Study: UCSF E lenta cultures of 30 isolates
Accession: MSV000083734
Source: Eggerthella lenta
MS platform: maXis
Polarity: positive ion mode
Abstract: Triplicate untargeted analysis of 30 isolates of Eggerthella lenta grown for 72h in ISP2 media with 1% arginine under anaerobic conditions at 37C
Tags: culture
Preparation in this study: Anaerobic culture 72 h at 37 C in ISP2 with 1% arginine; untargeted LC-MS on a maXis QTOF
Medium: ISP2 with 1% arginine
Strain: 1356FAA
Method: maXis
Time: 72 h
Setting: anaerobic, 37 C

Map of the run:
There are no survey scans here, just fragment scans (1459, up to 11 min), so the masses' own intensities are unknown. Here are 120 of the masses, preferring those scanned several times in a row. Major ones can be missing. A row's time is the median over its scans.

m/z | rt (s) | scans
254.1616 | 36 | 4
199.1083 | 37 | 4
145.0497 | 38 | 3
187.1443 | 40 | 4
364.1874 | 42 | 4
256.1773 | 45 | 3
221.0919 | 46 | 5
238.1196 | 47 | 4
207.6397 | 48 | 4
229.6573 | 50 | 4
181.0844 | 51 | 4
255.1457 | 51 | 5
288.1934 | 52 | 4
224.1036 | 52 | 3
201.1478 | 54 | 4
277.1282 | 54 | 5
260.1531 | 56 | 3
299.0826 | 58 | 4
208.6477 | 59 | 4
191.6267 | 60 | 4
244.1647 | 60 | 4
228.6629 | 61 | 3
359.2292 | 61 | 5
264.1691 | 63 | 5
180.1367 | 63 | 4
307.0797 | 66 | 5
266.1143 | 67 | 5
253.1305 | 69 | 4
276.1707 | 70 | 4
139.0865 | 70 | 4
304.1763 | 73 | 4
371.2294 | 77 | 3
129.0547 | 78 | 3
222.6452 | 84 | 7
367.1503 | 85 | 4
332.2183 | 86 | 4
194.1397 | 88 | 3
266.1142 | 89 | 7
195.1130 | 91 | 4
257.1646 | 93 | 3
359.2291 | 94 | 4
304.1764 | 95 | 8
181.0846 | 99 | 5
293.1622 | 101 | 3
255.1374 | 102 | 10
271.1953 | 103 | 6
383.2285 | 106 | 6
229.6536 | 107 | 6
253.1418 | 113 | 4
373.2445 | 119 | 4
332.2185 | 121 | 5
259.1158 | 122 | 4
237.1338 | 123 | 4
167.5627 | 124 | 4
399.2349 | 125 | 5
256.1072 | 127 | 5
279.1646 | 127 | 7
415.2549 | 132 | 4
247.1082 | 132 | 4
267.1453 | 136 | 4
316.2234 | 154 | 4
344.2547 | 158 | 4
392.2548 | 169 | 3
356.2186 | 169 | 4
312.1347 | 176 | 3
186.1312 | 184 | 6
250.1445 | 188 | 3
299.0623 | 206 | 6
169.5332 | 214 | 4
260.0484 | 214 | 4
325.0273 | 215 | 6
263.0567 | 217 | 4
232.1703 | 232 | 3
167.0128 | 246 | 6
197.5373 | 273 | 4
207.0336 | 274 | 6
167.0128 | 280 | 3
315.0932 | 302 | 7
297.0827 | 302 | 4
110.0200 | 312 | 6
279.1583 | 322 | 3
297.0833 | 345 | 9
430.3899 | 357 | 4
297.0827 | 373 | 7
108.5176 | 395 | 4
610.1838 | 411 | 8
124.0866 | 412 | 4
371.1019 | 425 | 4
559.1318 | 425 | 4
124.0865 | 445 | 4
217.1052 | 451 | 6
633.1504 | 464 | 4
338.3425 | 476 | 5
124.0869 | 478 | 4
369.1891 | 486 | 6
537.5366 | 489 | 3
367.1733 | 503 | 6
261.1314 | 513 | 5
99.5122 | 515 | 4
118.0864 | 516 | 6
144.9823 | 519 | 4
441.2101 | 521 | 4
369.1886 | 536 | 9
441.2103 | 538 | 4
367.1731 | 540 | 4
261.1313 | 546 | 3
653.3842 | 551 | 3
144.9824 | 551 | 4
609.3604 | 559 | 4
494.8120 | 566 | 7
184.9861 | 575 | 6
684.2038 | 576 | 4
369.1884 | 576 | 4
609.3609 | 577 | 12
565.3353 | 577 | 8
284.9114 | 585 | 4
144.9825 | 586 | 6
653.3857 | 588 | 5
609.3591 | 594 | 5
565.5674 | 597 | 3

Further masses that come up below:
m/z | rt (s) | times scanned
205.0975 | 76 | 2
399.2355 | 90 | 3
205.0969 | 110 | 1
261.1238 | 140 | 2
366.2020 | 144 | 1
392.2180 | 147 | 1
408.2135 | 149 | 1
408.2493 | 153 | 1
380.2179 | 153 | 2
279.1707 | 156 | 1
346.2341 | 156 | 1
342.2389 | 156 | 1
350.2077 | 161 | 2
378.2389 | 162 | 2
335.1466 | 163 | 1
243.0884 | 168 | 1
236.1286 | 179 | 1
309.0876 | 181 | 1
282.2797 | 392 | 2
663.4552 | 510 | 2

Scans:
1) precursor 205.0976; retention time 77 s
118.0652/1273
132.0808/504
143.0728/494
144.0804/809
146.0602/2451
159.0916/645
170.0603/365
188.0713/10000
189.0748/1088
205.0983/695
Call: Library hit: Tryptophan; C11H12N2O2; [M+H]+; OC(=O)C(N)Cc1c[nH]c2ccccc12. Could also be O=C(O)CNCc1c[nH]c2ccccc12.
Fragment ions:
205.0983 C11H13N2O2+ precursor
188.0713 C11H10NO2+ (NH3 lost)
170.0603 C11H8NO+ (H2O + NH3 lost)
159.0916 C10H11N2+ (CH2O2 lost)
146.0602 C9H8NO+ (C2H5NO lost)
144.0804 C10H10N+ (CH3NO2 lost)
132.0808 C9H10N+ (C2H3NO2 lost)
118.0652 C8H8N+ (C3H5NO2 lost)

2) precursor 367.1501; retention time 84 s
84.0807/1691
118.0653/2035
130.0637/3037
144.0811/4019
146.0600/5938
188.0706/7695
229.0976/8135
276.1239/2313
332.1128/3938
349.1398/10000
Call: Likely 1-beta-D-Glucopyranosyl-L-tryptophan, NC(Cc1cn(C2OC(CO)C(O)C(O)C2O)c2ccccc12)C(=O)O or a close isomer (C17H22N2O7, [M+H]+). Confidence 0.82.
Fragment ions:
349.1398 C17H21N2O6+ (H2O lost)
332.1128 C17H18NO6+ (H2O + NH3 lost)
276.1239 C15H18NO4+ (C2H5NO3 lost)
229.0976 C13H13N2O2+
188.0706 C11H10NO2+
146.0600 C9H8NO+
144.0811 C10H10N+
118.0653 C8H8N+
84.0807 C5H10N+

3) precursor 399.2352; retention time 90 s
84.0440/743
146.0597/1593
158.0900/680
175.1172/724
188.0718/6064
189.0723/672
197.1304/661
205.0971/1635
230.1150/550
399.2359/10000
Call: [M+H]+ of C17H30N6O5; a weak lead is Pyroglutamylisoleucylarginine, CCC(C)C(NC(=O)C1CCC(=O)N1)C(=O)NC(CCCN=C(N)N)C(=O)O or something close to it. Confidence 0.65.
Fragment ions:
399.2359 C17H31N6O5+ precursor
230.1150 C9H16N3O4+
205.0971 C11H13N2O2+
188.0718 C11H10NO2+
146.0597 C9H8NO+
84.0440 C4H6NO+

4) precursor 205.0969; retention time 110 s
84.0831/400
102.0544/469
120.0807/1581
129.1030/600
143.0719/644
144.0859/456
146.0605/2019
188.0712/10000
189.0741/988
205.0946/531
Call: [M+H]+ of C11H12N2O2; best candidate, uncertain: 2-(1H-indol-3-ylmethylamino)acetic acid, O=C(O)CNCc1c[nH]c2ccccc12. Confidence 0.66.
Fragment ions:
188.0712 C11H10NO2+ (NH3 lost)
146.0605 C9H8NO+ (C2H5NO lost)
120.0807 C8H10N+ (C3H3NO2 lost)
102.0544 C4H8NO2+
Candidates for C11H12N2O2 [M+H]+, with the chance of each:
2-(1H-indol-3-ylmethylamino)acetic acid, O=C(O)CNCc1c[nH]c2ccccc12 (66%)
Tryptophan, NC(Cc1c[nH]c2ccccc12)C(=O)O (11%)
none of these (23%)

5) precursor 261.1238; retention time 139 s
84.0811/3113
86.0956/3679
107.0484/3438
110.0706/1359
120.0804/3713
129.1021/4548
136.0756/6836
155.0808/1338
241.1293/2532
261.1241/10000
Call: [M+H]+ of C14H16N2O3; a weak lead is cyclo(tyrosyl-prolyl), O=C1NC(Cc2ccc(O)cc2)C(=O)N2CCCC12 or something close to it. Confidence 0.66.
Fragment ions:
261.1241 C14H17N2O3+ precursor
155.0808 C7H11N2O2+
136.0756 C8H10NO+
129.1021 C6H13N2O+
120.0804 C8H10N+
107.0484 C7H7O+
86.0956 C5H12N+
84.0811 C5H10N+

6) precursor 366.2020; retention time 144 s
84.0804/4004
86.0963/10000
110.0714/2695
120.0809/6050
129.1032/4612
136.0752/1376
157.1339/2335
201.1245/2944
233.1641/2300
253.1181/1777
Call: [M+H]+ of C18H27N3O5; a weak lead is Leu-Phe-Ser, CC(C)CC(N)C(=O)NC(Cc1ccccc1)C(=O)NC(CO)C(=O)O or something close to it. Confidence 0.51.
Fragment ions:
253.1181 C12H17N2O4+
233.1641 C14H21N2O+
201.1245 C9H17N2O3+
157.1339 C8H17N2O+
136.0752 C8H10NO+
129.1032 C6H13N2O+
120.0809 C8H10N+
110.0714 C5H8N3+
86.0963 C5H12N+
84.0804 C5H10N+

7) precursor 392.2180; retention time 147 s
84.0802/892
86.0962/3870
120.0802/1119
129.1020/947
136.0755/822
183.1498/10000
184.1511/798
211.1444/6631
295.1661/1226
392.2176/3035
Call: [M+H]+ of C20H29N3O5; a weak lead is Pro-Leu-Tyr, CC(C)CC(NC(=O)C1CCCN1)C(=O)NC(Cc1ccc(O)cc1)C(=O)O or something close to it. Confidence 0.51.
Fragment ions:
295.1661 C15H23N2O4+ (C5H7NO lost)
211.1444 C11H19N2O2+
183.1498 C10H19N2O+
136.0755 C8H10NO+
129.1020 C6H13N2O+
120.0802 C8H10N+
86.0962 C5H12N+
84.0802 C5H10N+
Candidates for C20H29N3O5 [M+H]+, with the chance of each:
Pro-Leu-Tyr, CC(C)CC(NC(=O)C1CCCN1)C(=O)NC(Cc1ccc(O)cc1)C(=O)O (13%)
Pro-Ile-Tyr, CCC(C)C(NC(=O)C1CCCN1)C(=O)NC(Cc1ccc(O)cc1)C(=O)O (7%)
none of these (80%)

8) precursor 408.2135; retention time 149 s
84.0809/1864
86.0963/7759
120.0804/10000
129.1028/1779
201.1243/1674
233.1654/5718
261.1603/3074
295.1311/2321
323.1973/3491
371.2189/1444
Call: [M+H]+ of C20H29N3O6; a weak lead is Leu-Phe-Glu, CC(C)CC(N)C(=O)NC(Cc1ccccc1)C(=O)NC(CCC(=O)O)C(=O)O or something close to it. Confidence 0.52. Likely class: Polypeptides.
Fragment ions:
323.1973 C17H27N2O4+ (C3H3NO2 lost)
295.1311 C14H19N2O5+
261.1603 C15H21N2O2+
233.1654 C14H21N2O+
201.1243 C9H17N2O3+
129.1028 C6H13N2O+
120.0804 C8H10N+
86.0963 C5H12N+
84.0809 C5H10N+

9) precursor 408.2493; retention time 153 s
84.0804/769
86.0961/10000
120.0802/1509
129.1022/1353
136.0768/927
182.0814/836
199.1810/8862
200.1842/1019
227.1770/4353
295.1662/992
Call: Likely Leu-Leu-Tyr, CC(C)CC(N)C(=O)NC(CC(C)C)C(=O)NC(Cc1ccc(O)cc1)C(=O)O or a close isomer (C21H33N3O5, [M+H]+). Confidence 0.88.
Fragment ions:
295.1662 C15H23N2O4+
227.1770 C12H23N2O2+
199.1810 C11H23N2O+
182.0814 C9H12NO3+
136.0768 C8H10NO+
129.1022 C6H13N2O+
120.0802 C8H10N+
86.0961 C5H12N+
84.0804 C5H10N+
Candidates for C21H33N3O5 [M+H]+, with the chance of each:
Leu-Leu-Tyr, CC(C)CC(N)C(=O)NC(CC(C)C)C(=O)NC(Cc1ccc(O)cc1)C(=O)O (7%)
Leu-Ile-Tyr, CCC(C)C(NC(=O)C(N)CC(C)C)C(=O)NC(Cc1ccc(O)cc1)C(=O)O (5%)
Ile-Leu-Tyr, CCC(C)C(N)C(=O)NC(CC(C)C)C(=O)NC(Cc1ccc(O)cc1)C(=O)O (3%)
none of these (85%)

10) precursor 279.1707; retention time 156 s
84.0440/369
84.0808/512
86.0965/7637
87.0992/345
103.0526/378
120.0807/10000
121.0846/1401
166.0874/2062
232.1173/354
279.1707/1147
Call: [M+H]+ of C15H22N2O3. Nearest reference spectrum H-Leu-Phe-OH, O=C(NC(Cc1ccccc1)C(=O)O)C(N)CC(C)C; the fit is partial, so an isomer is as likely.
Fragment ions:
279.1707 C15H23N2O3+ precursor
166.0874 C9H12NO2+
120.0807 C8H10N+
86.0965 C5H12N+
84.0808 C5H10N+

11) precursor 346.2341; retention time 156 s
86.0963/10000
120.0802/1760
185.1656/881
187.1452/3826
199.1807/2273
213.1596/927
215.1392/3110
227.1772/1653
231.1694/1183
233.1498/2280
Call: [M+H]+ of C16H31N3O5; a weak lead is Ile-Thr-Leu, CCC(C)C(N)C(=O)NC(C(=O)NC(CC(C)C)C(=O)O)C(C)O or something close to it. Confidence 0.51.
Fragment ions:
233.1498 C10H21N2O4+
231.1694 C11H23N2O3+
227.1772 C12H23N2O2+
215.1392 C10H19N2O3+
213.1596 C11H21N2O2+
199.1807 C11H23N2O+
187.1452 C9H19N2O2+
185.1656 C10H21N2O+
120.0802 C8H10N+
86.0963 C5H12N+

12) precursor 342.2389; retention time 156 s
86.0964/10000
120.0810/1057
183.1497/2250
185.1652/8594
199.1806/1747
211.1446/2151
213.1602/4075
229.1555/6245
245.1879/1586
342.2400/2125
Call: [M+H]+ of C17H31N3O4; a weak lead is diprotin A, CCC(C)C(N)C(=O)N1CCCC1C(=O)NC(C(=O)O)C(C)CC or something close to it. Confidence 0.60. Likely class: Carboxylic acids and derivatives.
Fragment ions:
342.2400 C17H32N3O4+ precursor
245.1879 C12H25N2O3+ (C5H7NO lost)
229.1555 C11H21N2O3+
213.1602 C11H21N2O2+
211.1446 C11H19N2O2+
199.1806 C11H23N2O+
185.1652 C10H21N2O+
183.1497 C10H19N2O+
120.0810 C8H10N+
86.0964 C5H12N+
Candidates for C17H31N3O4 [M+H]+, with the chance of each:
diprotin A, CCC(C)C(N)C(=O)N1CCCC1C(=O)NC(C(=O)O)C(C)CC (15%)
none of these (85%)

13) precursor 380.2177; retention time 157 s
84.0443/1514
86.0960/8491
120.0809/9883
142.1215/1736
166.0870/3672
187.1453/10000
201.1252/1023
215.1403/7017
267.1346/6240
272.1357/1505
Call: [M+H]+ of C19H29N3O5; a weak lead is Ile-Thr-Phe, CCC(C)C(N)C(=O)NC(C(=O)NC(Cc1ccccc1)C(=O)O)C(C)O or something close to it. Confidence 0.53.
Fragment ions:
272.1357 C12H20N2O5+•
267.1346 C13H19N2O4+
215.1403 C10H19N2O3+
201.1252 C12H15N3+•
187.1453 C9H19N2O2+
166.0870 C9H12NO2+
120.0809 C8H10N+
86.0960 C5H12N+
84.0443 C4H6NO+

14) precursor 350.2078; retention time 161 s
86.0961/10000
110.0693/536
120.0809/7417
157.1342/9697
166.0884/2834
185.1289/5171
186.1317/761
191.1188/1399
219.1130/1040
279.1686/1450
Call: [M+H]+ of C18H27N3O4; a weak lead is Ala-Leu-Phe, CC(C)CC(NC(=O)C(C)N)C(=O)NC(Cc1ccccc1)C(=O)O or something close to it. Confidence 0.53.
Fragment ions:
219.1130 C12H15N2O2+
191.1188 C11H15N2O+
185.1289 C9H17N2O2+
157.1342 C8H17N2O+
120.0809 C8H10N+
86.0961 C5H12N+
Candidates for C18H27N3O4 [M+H]+, with the chance of each:
Ala-Leu-Phe, CC(C)CC(NC(=O)C(C)N)C(=O)NC(Cc1ccccc1)C(=O)O (40%)
Ala-Ile-Phe, CCC(C)C(NC(=O)C(C)N)C(=O)NC(Cc1ccccc1)C(=O)O (4%)
Ala-Phe-Leu, CC(C)CC(NC(=O)C(Cc1ccccc1)NC(=O)C(C)N)C(=O)O (3%)
none of these (53%)

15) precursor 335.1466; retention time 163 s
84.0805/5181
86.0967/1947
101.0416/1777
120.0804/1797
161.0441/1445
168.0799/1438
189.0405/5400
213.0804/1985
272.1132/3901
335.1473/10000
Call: [M+H]+ of C14H26N2O3S2; best candidate, uncertain: Lipoyllysine, NC(CCCCNC(=O)CCCCC1CCSS1)C(=O)O. Confidence 0.68.
Fragment ions:
335.1473 C14H27N2O3S2+ precursor
272.1132 C13H22NOS2+ (CH5NO2 lost)
189.0405 C8H13OS2+
120.0804 C8H10N+
101.0416 C5H9S+
86.0967 C5H12N+
84.0805 C5H10N+
Candidates for C14H26N2O3S2 [M+H]+, with the chance of each:
Lipoyllysine, NC(CCCCNC(=O)CCCCC1CCSS1)C(=O)O (68%)
6-amino-2-[5-(dithiolan-3-yl)pentanoylamino]hexanoic acid, NCCCCC(NC(=O)CCCCC1CCSS1)C(=O)O (4%)
none of these (28%)

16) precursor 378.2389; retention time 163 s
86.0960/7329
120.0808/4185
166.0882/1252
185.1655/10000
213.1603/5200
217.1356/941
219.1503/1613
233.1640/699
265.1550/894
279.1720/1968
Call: [M+H]+ of C20H31N3O4; a weak lead is Val-Leu-Phe, CC(C)CC(NC(=O)C(N)C(C)C)C(=O)NC(Cc1ccccc1)C(=O)O or something close to it. Confidence 0.51.
Fragment ions:
279.1720 C15H23N2O3+ (C5H9NO lost)
265.1550 C14H21N2O3+
233.1640 C14H21N2O+
219.1503 C13H19N2O+
213.1603 C11H21N2O2+
185.1655 C10H21N2O+
120.0808 C8H10N+
86.0960 C5H12N+

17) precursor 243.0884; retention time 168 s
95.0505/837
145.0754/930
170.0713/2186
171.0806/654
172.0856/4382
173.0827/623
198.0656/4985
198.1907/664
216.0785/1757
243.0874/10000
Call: [M+H]+ of C12H10N4O2; best candidate, uncertain: lumichrome, Cc1cc2nc3[nH]c(=O)[nH]c(=O)c3nc2cc1C. Confidence 0.61.
Fragment ions:
243.0874 C12H11N4O2+ precursor
216.0785 C11H10N3O2+ (HCN lost)
198.0656 C11H8N3O+ (CH3NO lost)
173.0827 C9H9N4+ (C3H2O2 lost)
170.0713 C10H8N3+ (C2H3NO2 lost)
145.0754 C9H9N2+ (C3H2N2O2 lost)
Candidates for C12H10N4O2 [M+H]+, with the chance of each:
lumichrome, Cc1cc2nc3[nH]c(=O)[nH]c(=O)c3nc2cc1C (61%)
none of these (39%)

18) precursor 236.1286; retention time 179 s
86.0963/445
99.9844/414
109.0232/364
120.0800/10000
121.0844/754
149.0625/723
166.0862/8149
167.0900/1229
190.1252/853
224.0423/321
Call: Likely Phe-C4:0, CCCC(=O)NC(Cc1ccccc1)C(=O)O or a close isomer (C13H17NO3, [M+H]+). A better scan would help confirm this. Confidence 0.77.
Fragment ions:
166.0862 C9H12NO2+ (C4H6O lost)
120.0800 C8H10N+
86.0963 C5H12N+
Candidates for C13H17NO3 [M+H]+, with the chance of each:
Phe-C4:0, CCCC(=O)NC(Cc1ccccc1)C(=O)O (48%)
2-(2-methylpropanoylamino)-3-phenylpropanoic acid, CC(C)C(=O)NC(Cc1ccccc1)C(=O)O (16%)
none of these (36%)

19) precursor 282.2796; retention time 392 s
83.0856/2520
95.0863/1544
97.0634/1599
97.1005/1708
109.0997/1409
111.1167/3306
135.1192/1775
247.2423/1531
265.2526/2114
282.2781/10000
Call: Likely the lipid FA 18:1 amide (C18H35NO, [M+H]+). Confidence 0.89.
Fragment ions:
282.2781 C18H36NO+ precursor
265.2526 C18H33O+ (NH3 lost)
247.2423 C18H31+ (H2O + NH3 lost)
111.1167 C8H15+
97.1005 C7H13+
95.0863 C7H11+
83.0856 C6H11+

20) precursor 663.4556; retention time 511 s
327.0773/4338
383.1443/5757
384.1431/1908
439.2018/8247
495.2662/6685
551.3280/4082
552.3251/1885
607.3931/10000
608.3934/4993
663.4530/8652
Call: Level 3: C42H63O4P | [M+H]+ | Tris(2,4-di-tert-butylphenyl)phosphate or isomer | CC(C)(C)c1ccc(OP(=O)(Oc2ccc(C(C)(C)C)cc2C(C)(C)C)Oc2ccc(C(C)(C)C)cc2C(C)(C)C)c(C(C)(C)C)c1.
Fragment ions:
663.4530 C42H64O4P+ precursor
607.3931 C38H56O4P+ (C4H8 lost)
551.3280 C34H48O4P+
495.2662 C30H40O4P+
439.2018 C26H32O4P+
327.0773 C18H16O4P+

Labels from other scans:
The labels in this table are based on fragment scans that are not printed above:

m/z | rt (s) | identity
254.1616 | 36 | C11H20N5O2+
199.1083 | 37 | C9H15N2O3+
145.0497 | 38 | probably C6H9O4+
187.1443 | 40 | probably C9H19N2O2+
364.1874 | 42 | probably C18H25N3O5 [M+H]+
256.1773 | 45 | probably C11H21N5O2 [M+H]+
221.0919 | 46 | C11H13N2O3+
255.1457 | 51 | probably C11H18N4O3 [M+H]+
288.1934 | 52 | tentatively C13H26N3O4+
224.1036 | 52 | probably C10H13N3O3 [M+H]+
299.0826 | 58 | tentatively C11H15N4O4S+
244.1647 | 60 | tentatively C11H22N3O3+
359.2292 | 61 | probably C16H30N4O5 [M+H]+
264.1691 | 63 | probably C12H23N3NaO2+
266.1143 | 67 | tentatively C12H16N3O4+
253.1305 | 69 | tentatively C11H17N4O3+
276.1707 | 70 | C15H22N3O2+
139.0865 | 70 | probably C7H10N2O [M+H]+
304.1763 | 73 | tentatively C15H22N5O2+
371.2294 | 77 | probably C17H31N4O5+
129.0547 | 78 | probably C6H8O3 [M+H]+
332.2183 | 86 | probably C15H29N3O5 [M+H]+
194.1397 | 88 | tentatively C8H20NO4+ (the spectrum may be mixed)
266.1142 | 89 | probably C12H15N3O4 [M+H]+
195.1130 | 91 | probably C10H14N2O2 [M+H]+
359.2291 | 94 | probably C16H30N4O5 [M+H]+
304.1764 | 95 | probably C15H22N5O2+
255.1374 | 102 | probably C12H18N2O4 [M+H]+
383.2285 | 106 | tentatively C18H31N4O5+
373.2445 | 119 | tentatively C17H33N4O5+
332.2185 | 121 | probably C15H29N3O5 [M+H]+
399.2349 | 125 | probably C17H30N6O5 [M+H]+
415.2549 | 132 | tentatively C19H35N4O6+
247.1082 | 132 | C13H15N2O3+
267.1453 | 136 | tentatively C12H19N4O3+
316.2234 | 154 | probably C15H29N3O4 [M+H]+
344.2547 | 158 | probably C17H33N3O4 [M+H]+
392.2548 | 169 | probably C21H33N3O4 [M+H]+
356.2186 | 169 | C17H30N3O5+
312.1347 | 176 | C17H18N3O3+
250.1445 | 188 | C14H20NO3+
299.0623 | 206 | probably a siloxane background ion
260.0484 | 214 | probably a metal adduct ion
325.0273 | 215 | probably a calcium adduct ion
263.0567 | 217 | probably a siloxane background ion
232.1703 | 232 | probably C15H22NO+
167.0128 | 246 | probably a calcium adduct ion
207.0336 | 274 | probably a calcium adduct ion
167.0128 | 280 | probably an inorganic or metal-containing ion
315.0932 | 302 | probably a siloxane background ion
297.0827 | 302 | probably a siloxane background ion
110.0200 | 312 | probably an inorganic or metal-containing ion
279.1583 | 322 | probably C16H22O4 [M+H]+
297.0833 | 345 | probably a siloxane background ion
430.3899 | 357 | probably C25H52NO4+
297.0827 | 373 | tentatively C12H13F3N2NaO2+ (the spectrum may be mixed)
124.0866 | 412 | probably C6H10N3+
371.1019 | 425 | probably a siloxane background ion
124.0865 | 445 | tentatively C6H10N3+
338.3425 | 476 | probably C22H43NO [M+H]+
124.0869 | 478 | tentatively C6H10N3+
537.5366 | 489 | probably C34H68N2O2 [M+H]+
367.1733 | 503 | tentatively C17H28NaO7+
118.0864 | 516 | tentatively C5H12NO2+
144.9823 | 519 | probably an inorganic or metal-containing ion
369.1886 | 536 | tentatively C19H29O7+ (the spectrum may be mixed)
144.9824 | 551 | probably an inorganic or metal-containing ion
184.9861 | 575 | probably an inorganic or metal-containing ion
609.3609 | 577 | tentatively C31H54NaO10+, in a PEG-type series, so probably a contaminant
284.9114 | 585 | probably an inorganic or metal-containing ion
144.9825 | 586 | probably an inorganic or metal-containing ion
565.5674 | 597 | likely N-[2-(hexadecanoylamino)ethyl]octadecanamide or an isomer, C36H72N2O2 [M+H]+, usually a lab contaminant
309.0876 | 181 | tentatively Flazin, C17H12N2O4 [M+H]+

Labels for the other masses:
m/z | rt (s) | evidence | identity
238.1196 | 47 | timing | probably [M+H-NH3]+ of the molecule that gives 255.1457 (C11H18N4O3)
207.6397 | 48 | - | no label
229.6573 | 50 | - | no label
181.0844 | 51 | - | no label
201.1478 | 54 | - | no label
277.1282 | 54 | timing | probably [M+Na]+ of the molecule that gives 255.1457 (C11H18N4O3)
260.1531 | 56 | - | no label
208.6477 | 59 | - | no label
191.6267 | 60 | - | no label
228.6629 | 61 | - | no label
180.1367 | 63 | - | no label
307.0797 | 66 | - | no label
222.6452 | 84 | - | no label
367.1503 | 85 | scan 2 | likely 1-beta-D-Glucopyranosyl-L-tryptophan or an isomer, C17H22N2O7 [M+H]+
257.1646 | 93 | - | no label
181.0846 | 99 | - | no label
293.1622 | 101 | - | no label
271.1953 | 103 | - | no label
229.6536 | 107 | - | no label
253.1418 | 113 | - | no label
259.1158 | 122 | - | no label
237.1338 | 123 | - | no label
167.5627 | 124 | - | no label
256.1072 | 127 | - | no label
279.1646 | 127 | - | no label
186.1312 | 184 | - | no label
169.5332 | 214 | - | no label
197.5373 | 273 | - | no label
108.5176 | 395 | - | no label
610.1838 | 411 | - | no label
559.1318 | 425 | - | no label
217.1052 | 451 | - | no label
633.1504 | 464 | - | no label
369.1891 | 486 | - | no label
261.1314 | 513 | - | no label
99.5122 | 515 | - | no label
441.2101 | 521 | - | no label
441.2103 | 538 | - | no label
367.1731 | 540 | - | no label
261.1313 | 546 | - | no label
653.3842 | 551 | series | likely an ethoxylated polymer, one of a series with steps of C2H4O
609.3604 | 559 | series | likely an ethoxylated polymer, one of a series with steps of C2H4O
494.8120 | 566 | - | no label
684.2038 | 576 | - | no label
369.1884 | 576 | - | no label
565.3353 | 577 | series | likely an ethoxylated polymer, one of a series with steps of C2H4O
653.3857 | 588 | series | likely an ethoxylated polymer, one of a series with steps of C2H4O
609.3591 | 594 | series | likely an ethoxylated polymer, one of a series with steps of C2H4O
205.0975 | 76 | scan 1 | putatively Tryptophan or an isomer, C11H12N2O2 [M+H]+
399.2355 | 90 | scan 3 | tentatively Pyroglutamylisoleucylarginine or an isomer, C17H30N6O5 [M+H]+
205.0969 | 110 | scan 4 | tentatively 2-(1H-indol-3-ylmethylamino)acetic acid, C11H12N2O2 [M+H]+
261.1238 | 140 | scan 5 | tentatively cyclo(tyrosyl-prolyl) or an isomer, C14H16N2O3 [M+H]+
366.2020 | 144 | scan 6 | tentatively Leu-Phe-Ser or an isomer, C18H27N3O5 [M+H]+
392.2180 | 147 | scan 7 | tentatively Pro-Leu-Tyr or an isomer, C20H29N3O5 [M+H]+
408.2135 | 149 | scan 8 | tentatively Leu-Phe-Glu or an isomer, C20H29N3O6 [M+H]+
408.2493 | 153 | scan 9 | likely Leu-Leu-Tyr or an isomer, C21H33N3O5 [M+H]+
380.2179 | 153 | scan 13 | tentatively Ile-Thr-Phe or an isomer, C19H29N3O5 [M+H]+
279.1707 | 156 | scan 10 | tentatively H-Leu-Phe-OH or an isomer, C15H22N2O3 [M+H]+
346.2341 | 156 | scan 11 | tentatively Ile-Thr-Leu or an isomer, C16H31N3O5 [M+H]+
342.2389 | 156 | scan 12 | tentatively diprotin A or an isomer, C17H31N3O4 [M+H]+
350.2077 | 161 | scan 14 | tentatively Ala-Leu-Phe or an isomer, C18H27N3O4 [M+H]+
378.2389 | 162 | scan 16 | tentatively Val-Leu-Phe or an isomer, C20H31N3O4 [M+H]+
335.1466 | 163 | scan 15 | tentatively Lipoyllysine, C14H26N2O3S2 [M+H]+
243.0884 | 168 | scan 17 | tentatively lumichrome, C12H10N4O2 [M+H]+
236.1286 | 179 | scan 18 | likely Phe-C4:0 or an isomer, C13H17NO3 [M+H]+
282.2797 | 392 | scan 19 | likely FA 18:1 amide, C18H35NO [M+H]+, usually a lab contaminant
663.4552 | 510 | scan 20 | tentatively Tris(2,4-di-tert-butylphenyl)phosphate or an isomer, C42H63O4P [M+H]+, usually a lab contaminant

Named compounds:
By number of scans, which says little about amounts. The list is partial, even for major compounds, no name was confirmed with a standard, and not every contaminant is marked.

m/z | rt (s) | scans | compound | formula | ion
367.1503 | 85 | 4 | likely 1-beta-D-Glucopyranosyl-L-tryptophan or an isomer | C17H22N2O7 | [M+H]+
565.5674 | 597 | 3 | likely N-[2-(hexadecanoylamino)ethyl]octadecanamide or an isomer, usually a lab contaminant | C36H72N2O2 | [M+H]+
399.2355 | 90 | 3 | tentatively Pyroglutamylisoleucylarginine or an isomer | C17H30N6O5 | [M+H]+
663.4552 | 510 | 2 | tentatively Tris(2,4-di-tert-butylphenyl)phosphate or an isomer, usually a lab contaminant | C42H63O4P | [M+H]+
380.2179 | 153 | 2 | tentatively Ile-Thr-Phe or an isomer | C19H29N3O5 | [M+H]+
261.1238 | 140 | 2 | tentatively cyclo(tyrosyl-prolyl) or an isomer | C14H16N2O3 | [M+H]+
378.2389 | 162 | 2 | tentatively Val-Leu-Phe or an isomer | C20H31N3O4 | [M+H]+
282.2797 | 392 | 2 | likely FA 18:1 amide, usually a lab contaminant | C18H35NO | [M+H]+
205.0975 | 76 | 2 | putatively Tryptophan or an isomer | C11H12N2O2 | [M+H]+
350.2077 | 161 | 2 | tentatively Ala-Leu-Phe or an isomer | C18H27N3O4 | [M+H]+
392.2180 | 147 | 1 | tentatively Pro-Leu-Tyr or an isomer | C20H29N3O5 | [M+H]+
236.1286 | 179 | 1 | likely Phe-C4:0 or an isomer | C13H17NO3 | [M+H]+
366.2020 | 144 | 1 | tentatively Leu-Phe-Ser or an isomer | C18H27N3O5 | [M+H]+
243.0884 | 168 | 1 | tentatively lumichrome | C12H10N4O2 | [M+H]+
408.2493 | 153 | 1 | likely Leu-Leu-Tyr or an isomer | C21H33N3O5 | [M+H]+
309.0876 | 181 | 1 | tentatively Flazin | C17H12N2O4 | [M+H]+
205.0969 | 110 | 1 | tentatively 2-(1H-indol-3-ylmethylamino)acetic acid | C11H12N2O2 | [M+H]+
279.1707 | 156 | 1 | tentatively H-Leu-Phe-OH or an isomer | C15H22N2O3 | [M+H]+
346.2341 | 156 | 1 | tentatively Ile-Thr-Leu or an isomer | C16H31N3O5 | [M+H]+
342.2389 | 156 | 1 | tentatively diprotin A or an isomer | C17H31N3O4 | [M+H]+
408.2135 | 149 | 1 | tentatively Leu-Phe-Glu or an isomer | C20H29N3O6 | [M+H]+
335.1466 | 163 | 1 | tentatively Lipoyllysine | C14H26N2O3S2 | [M+H]+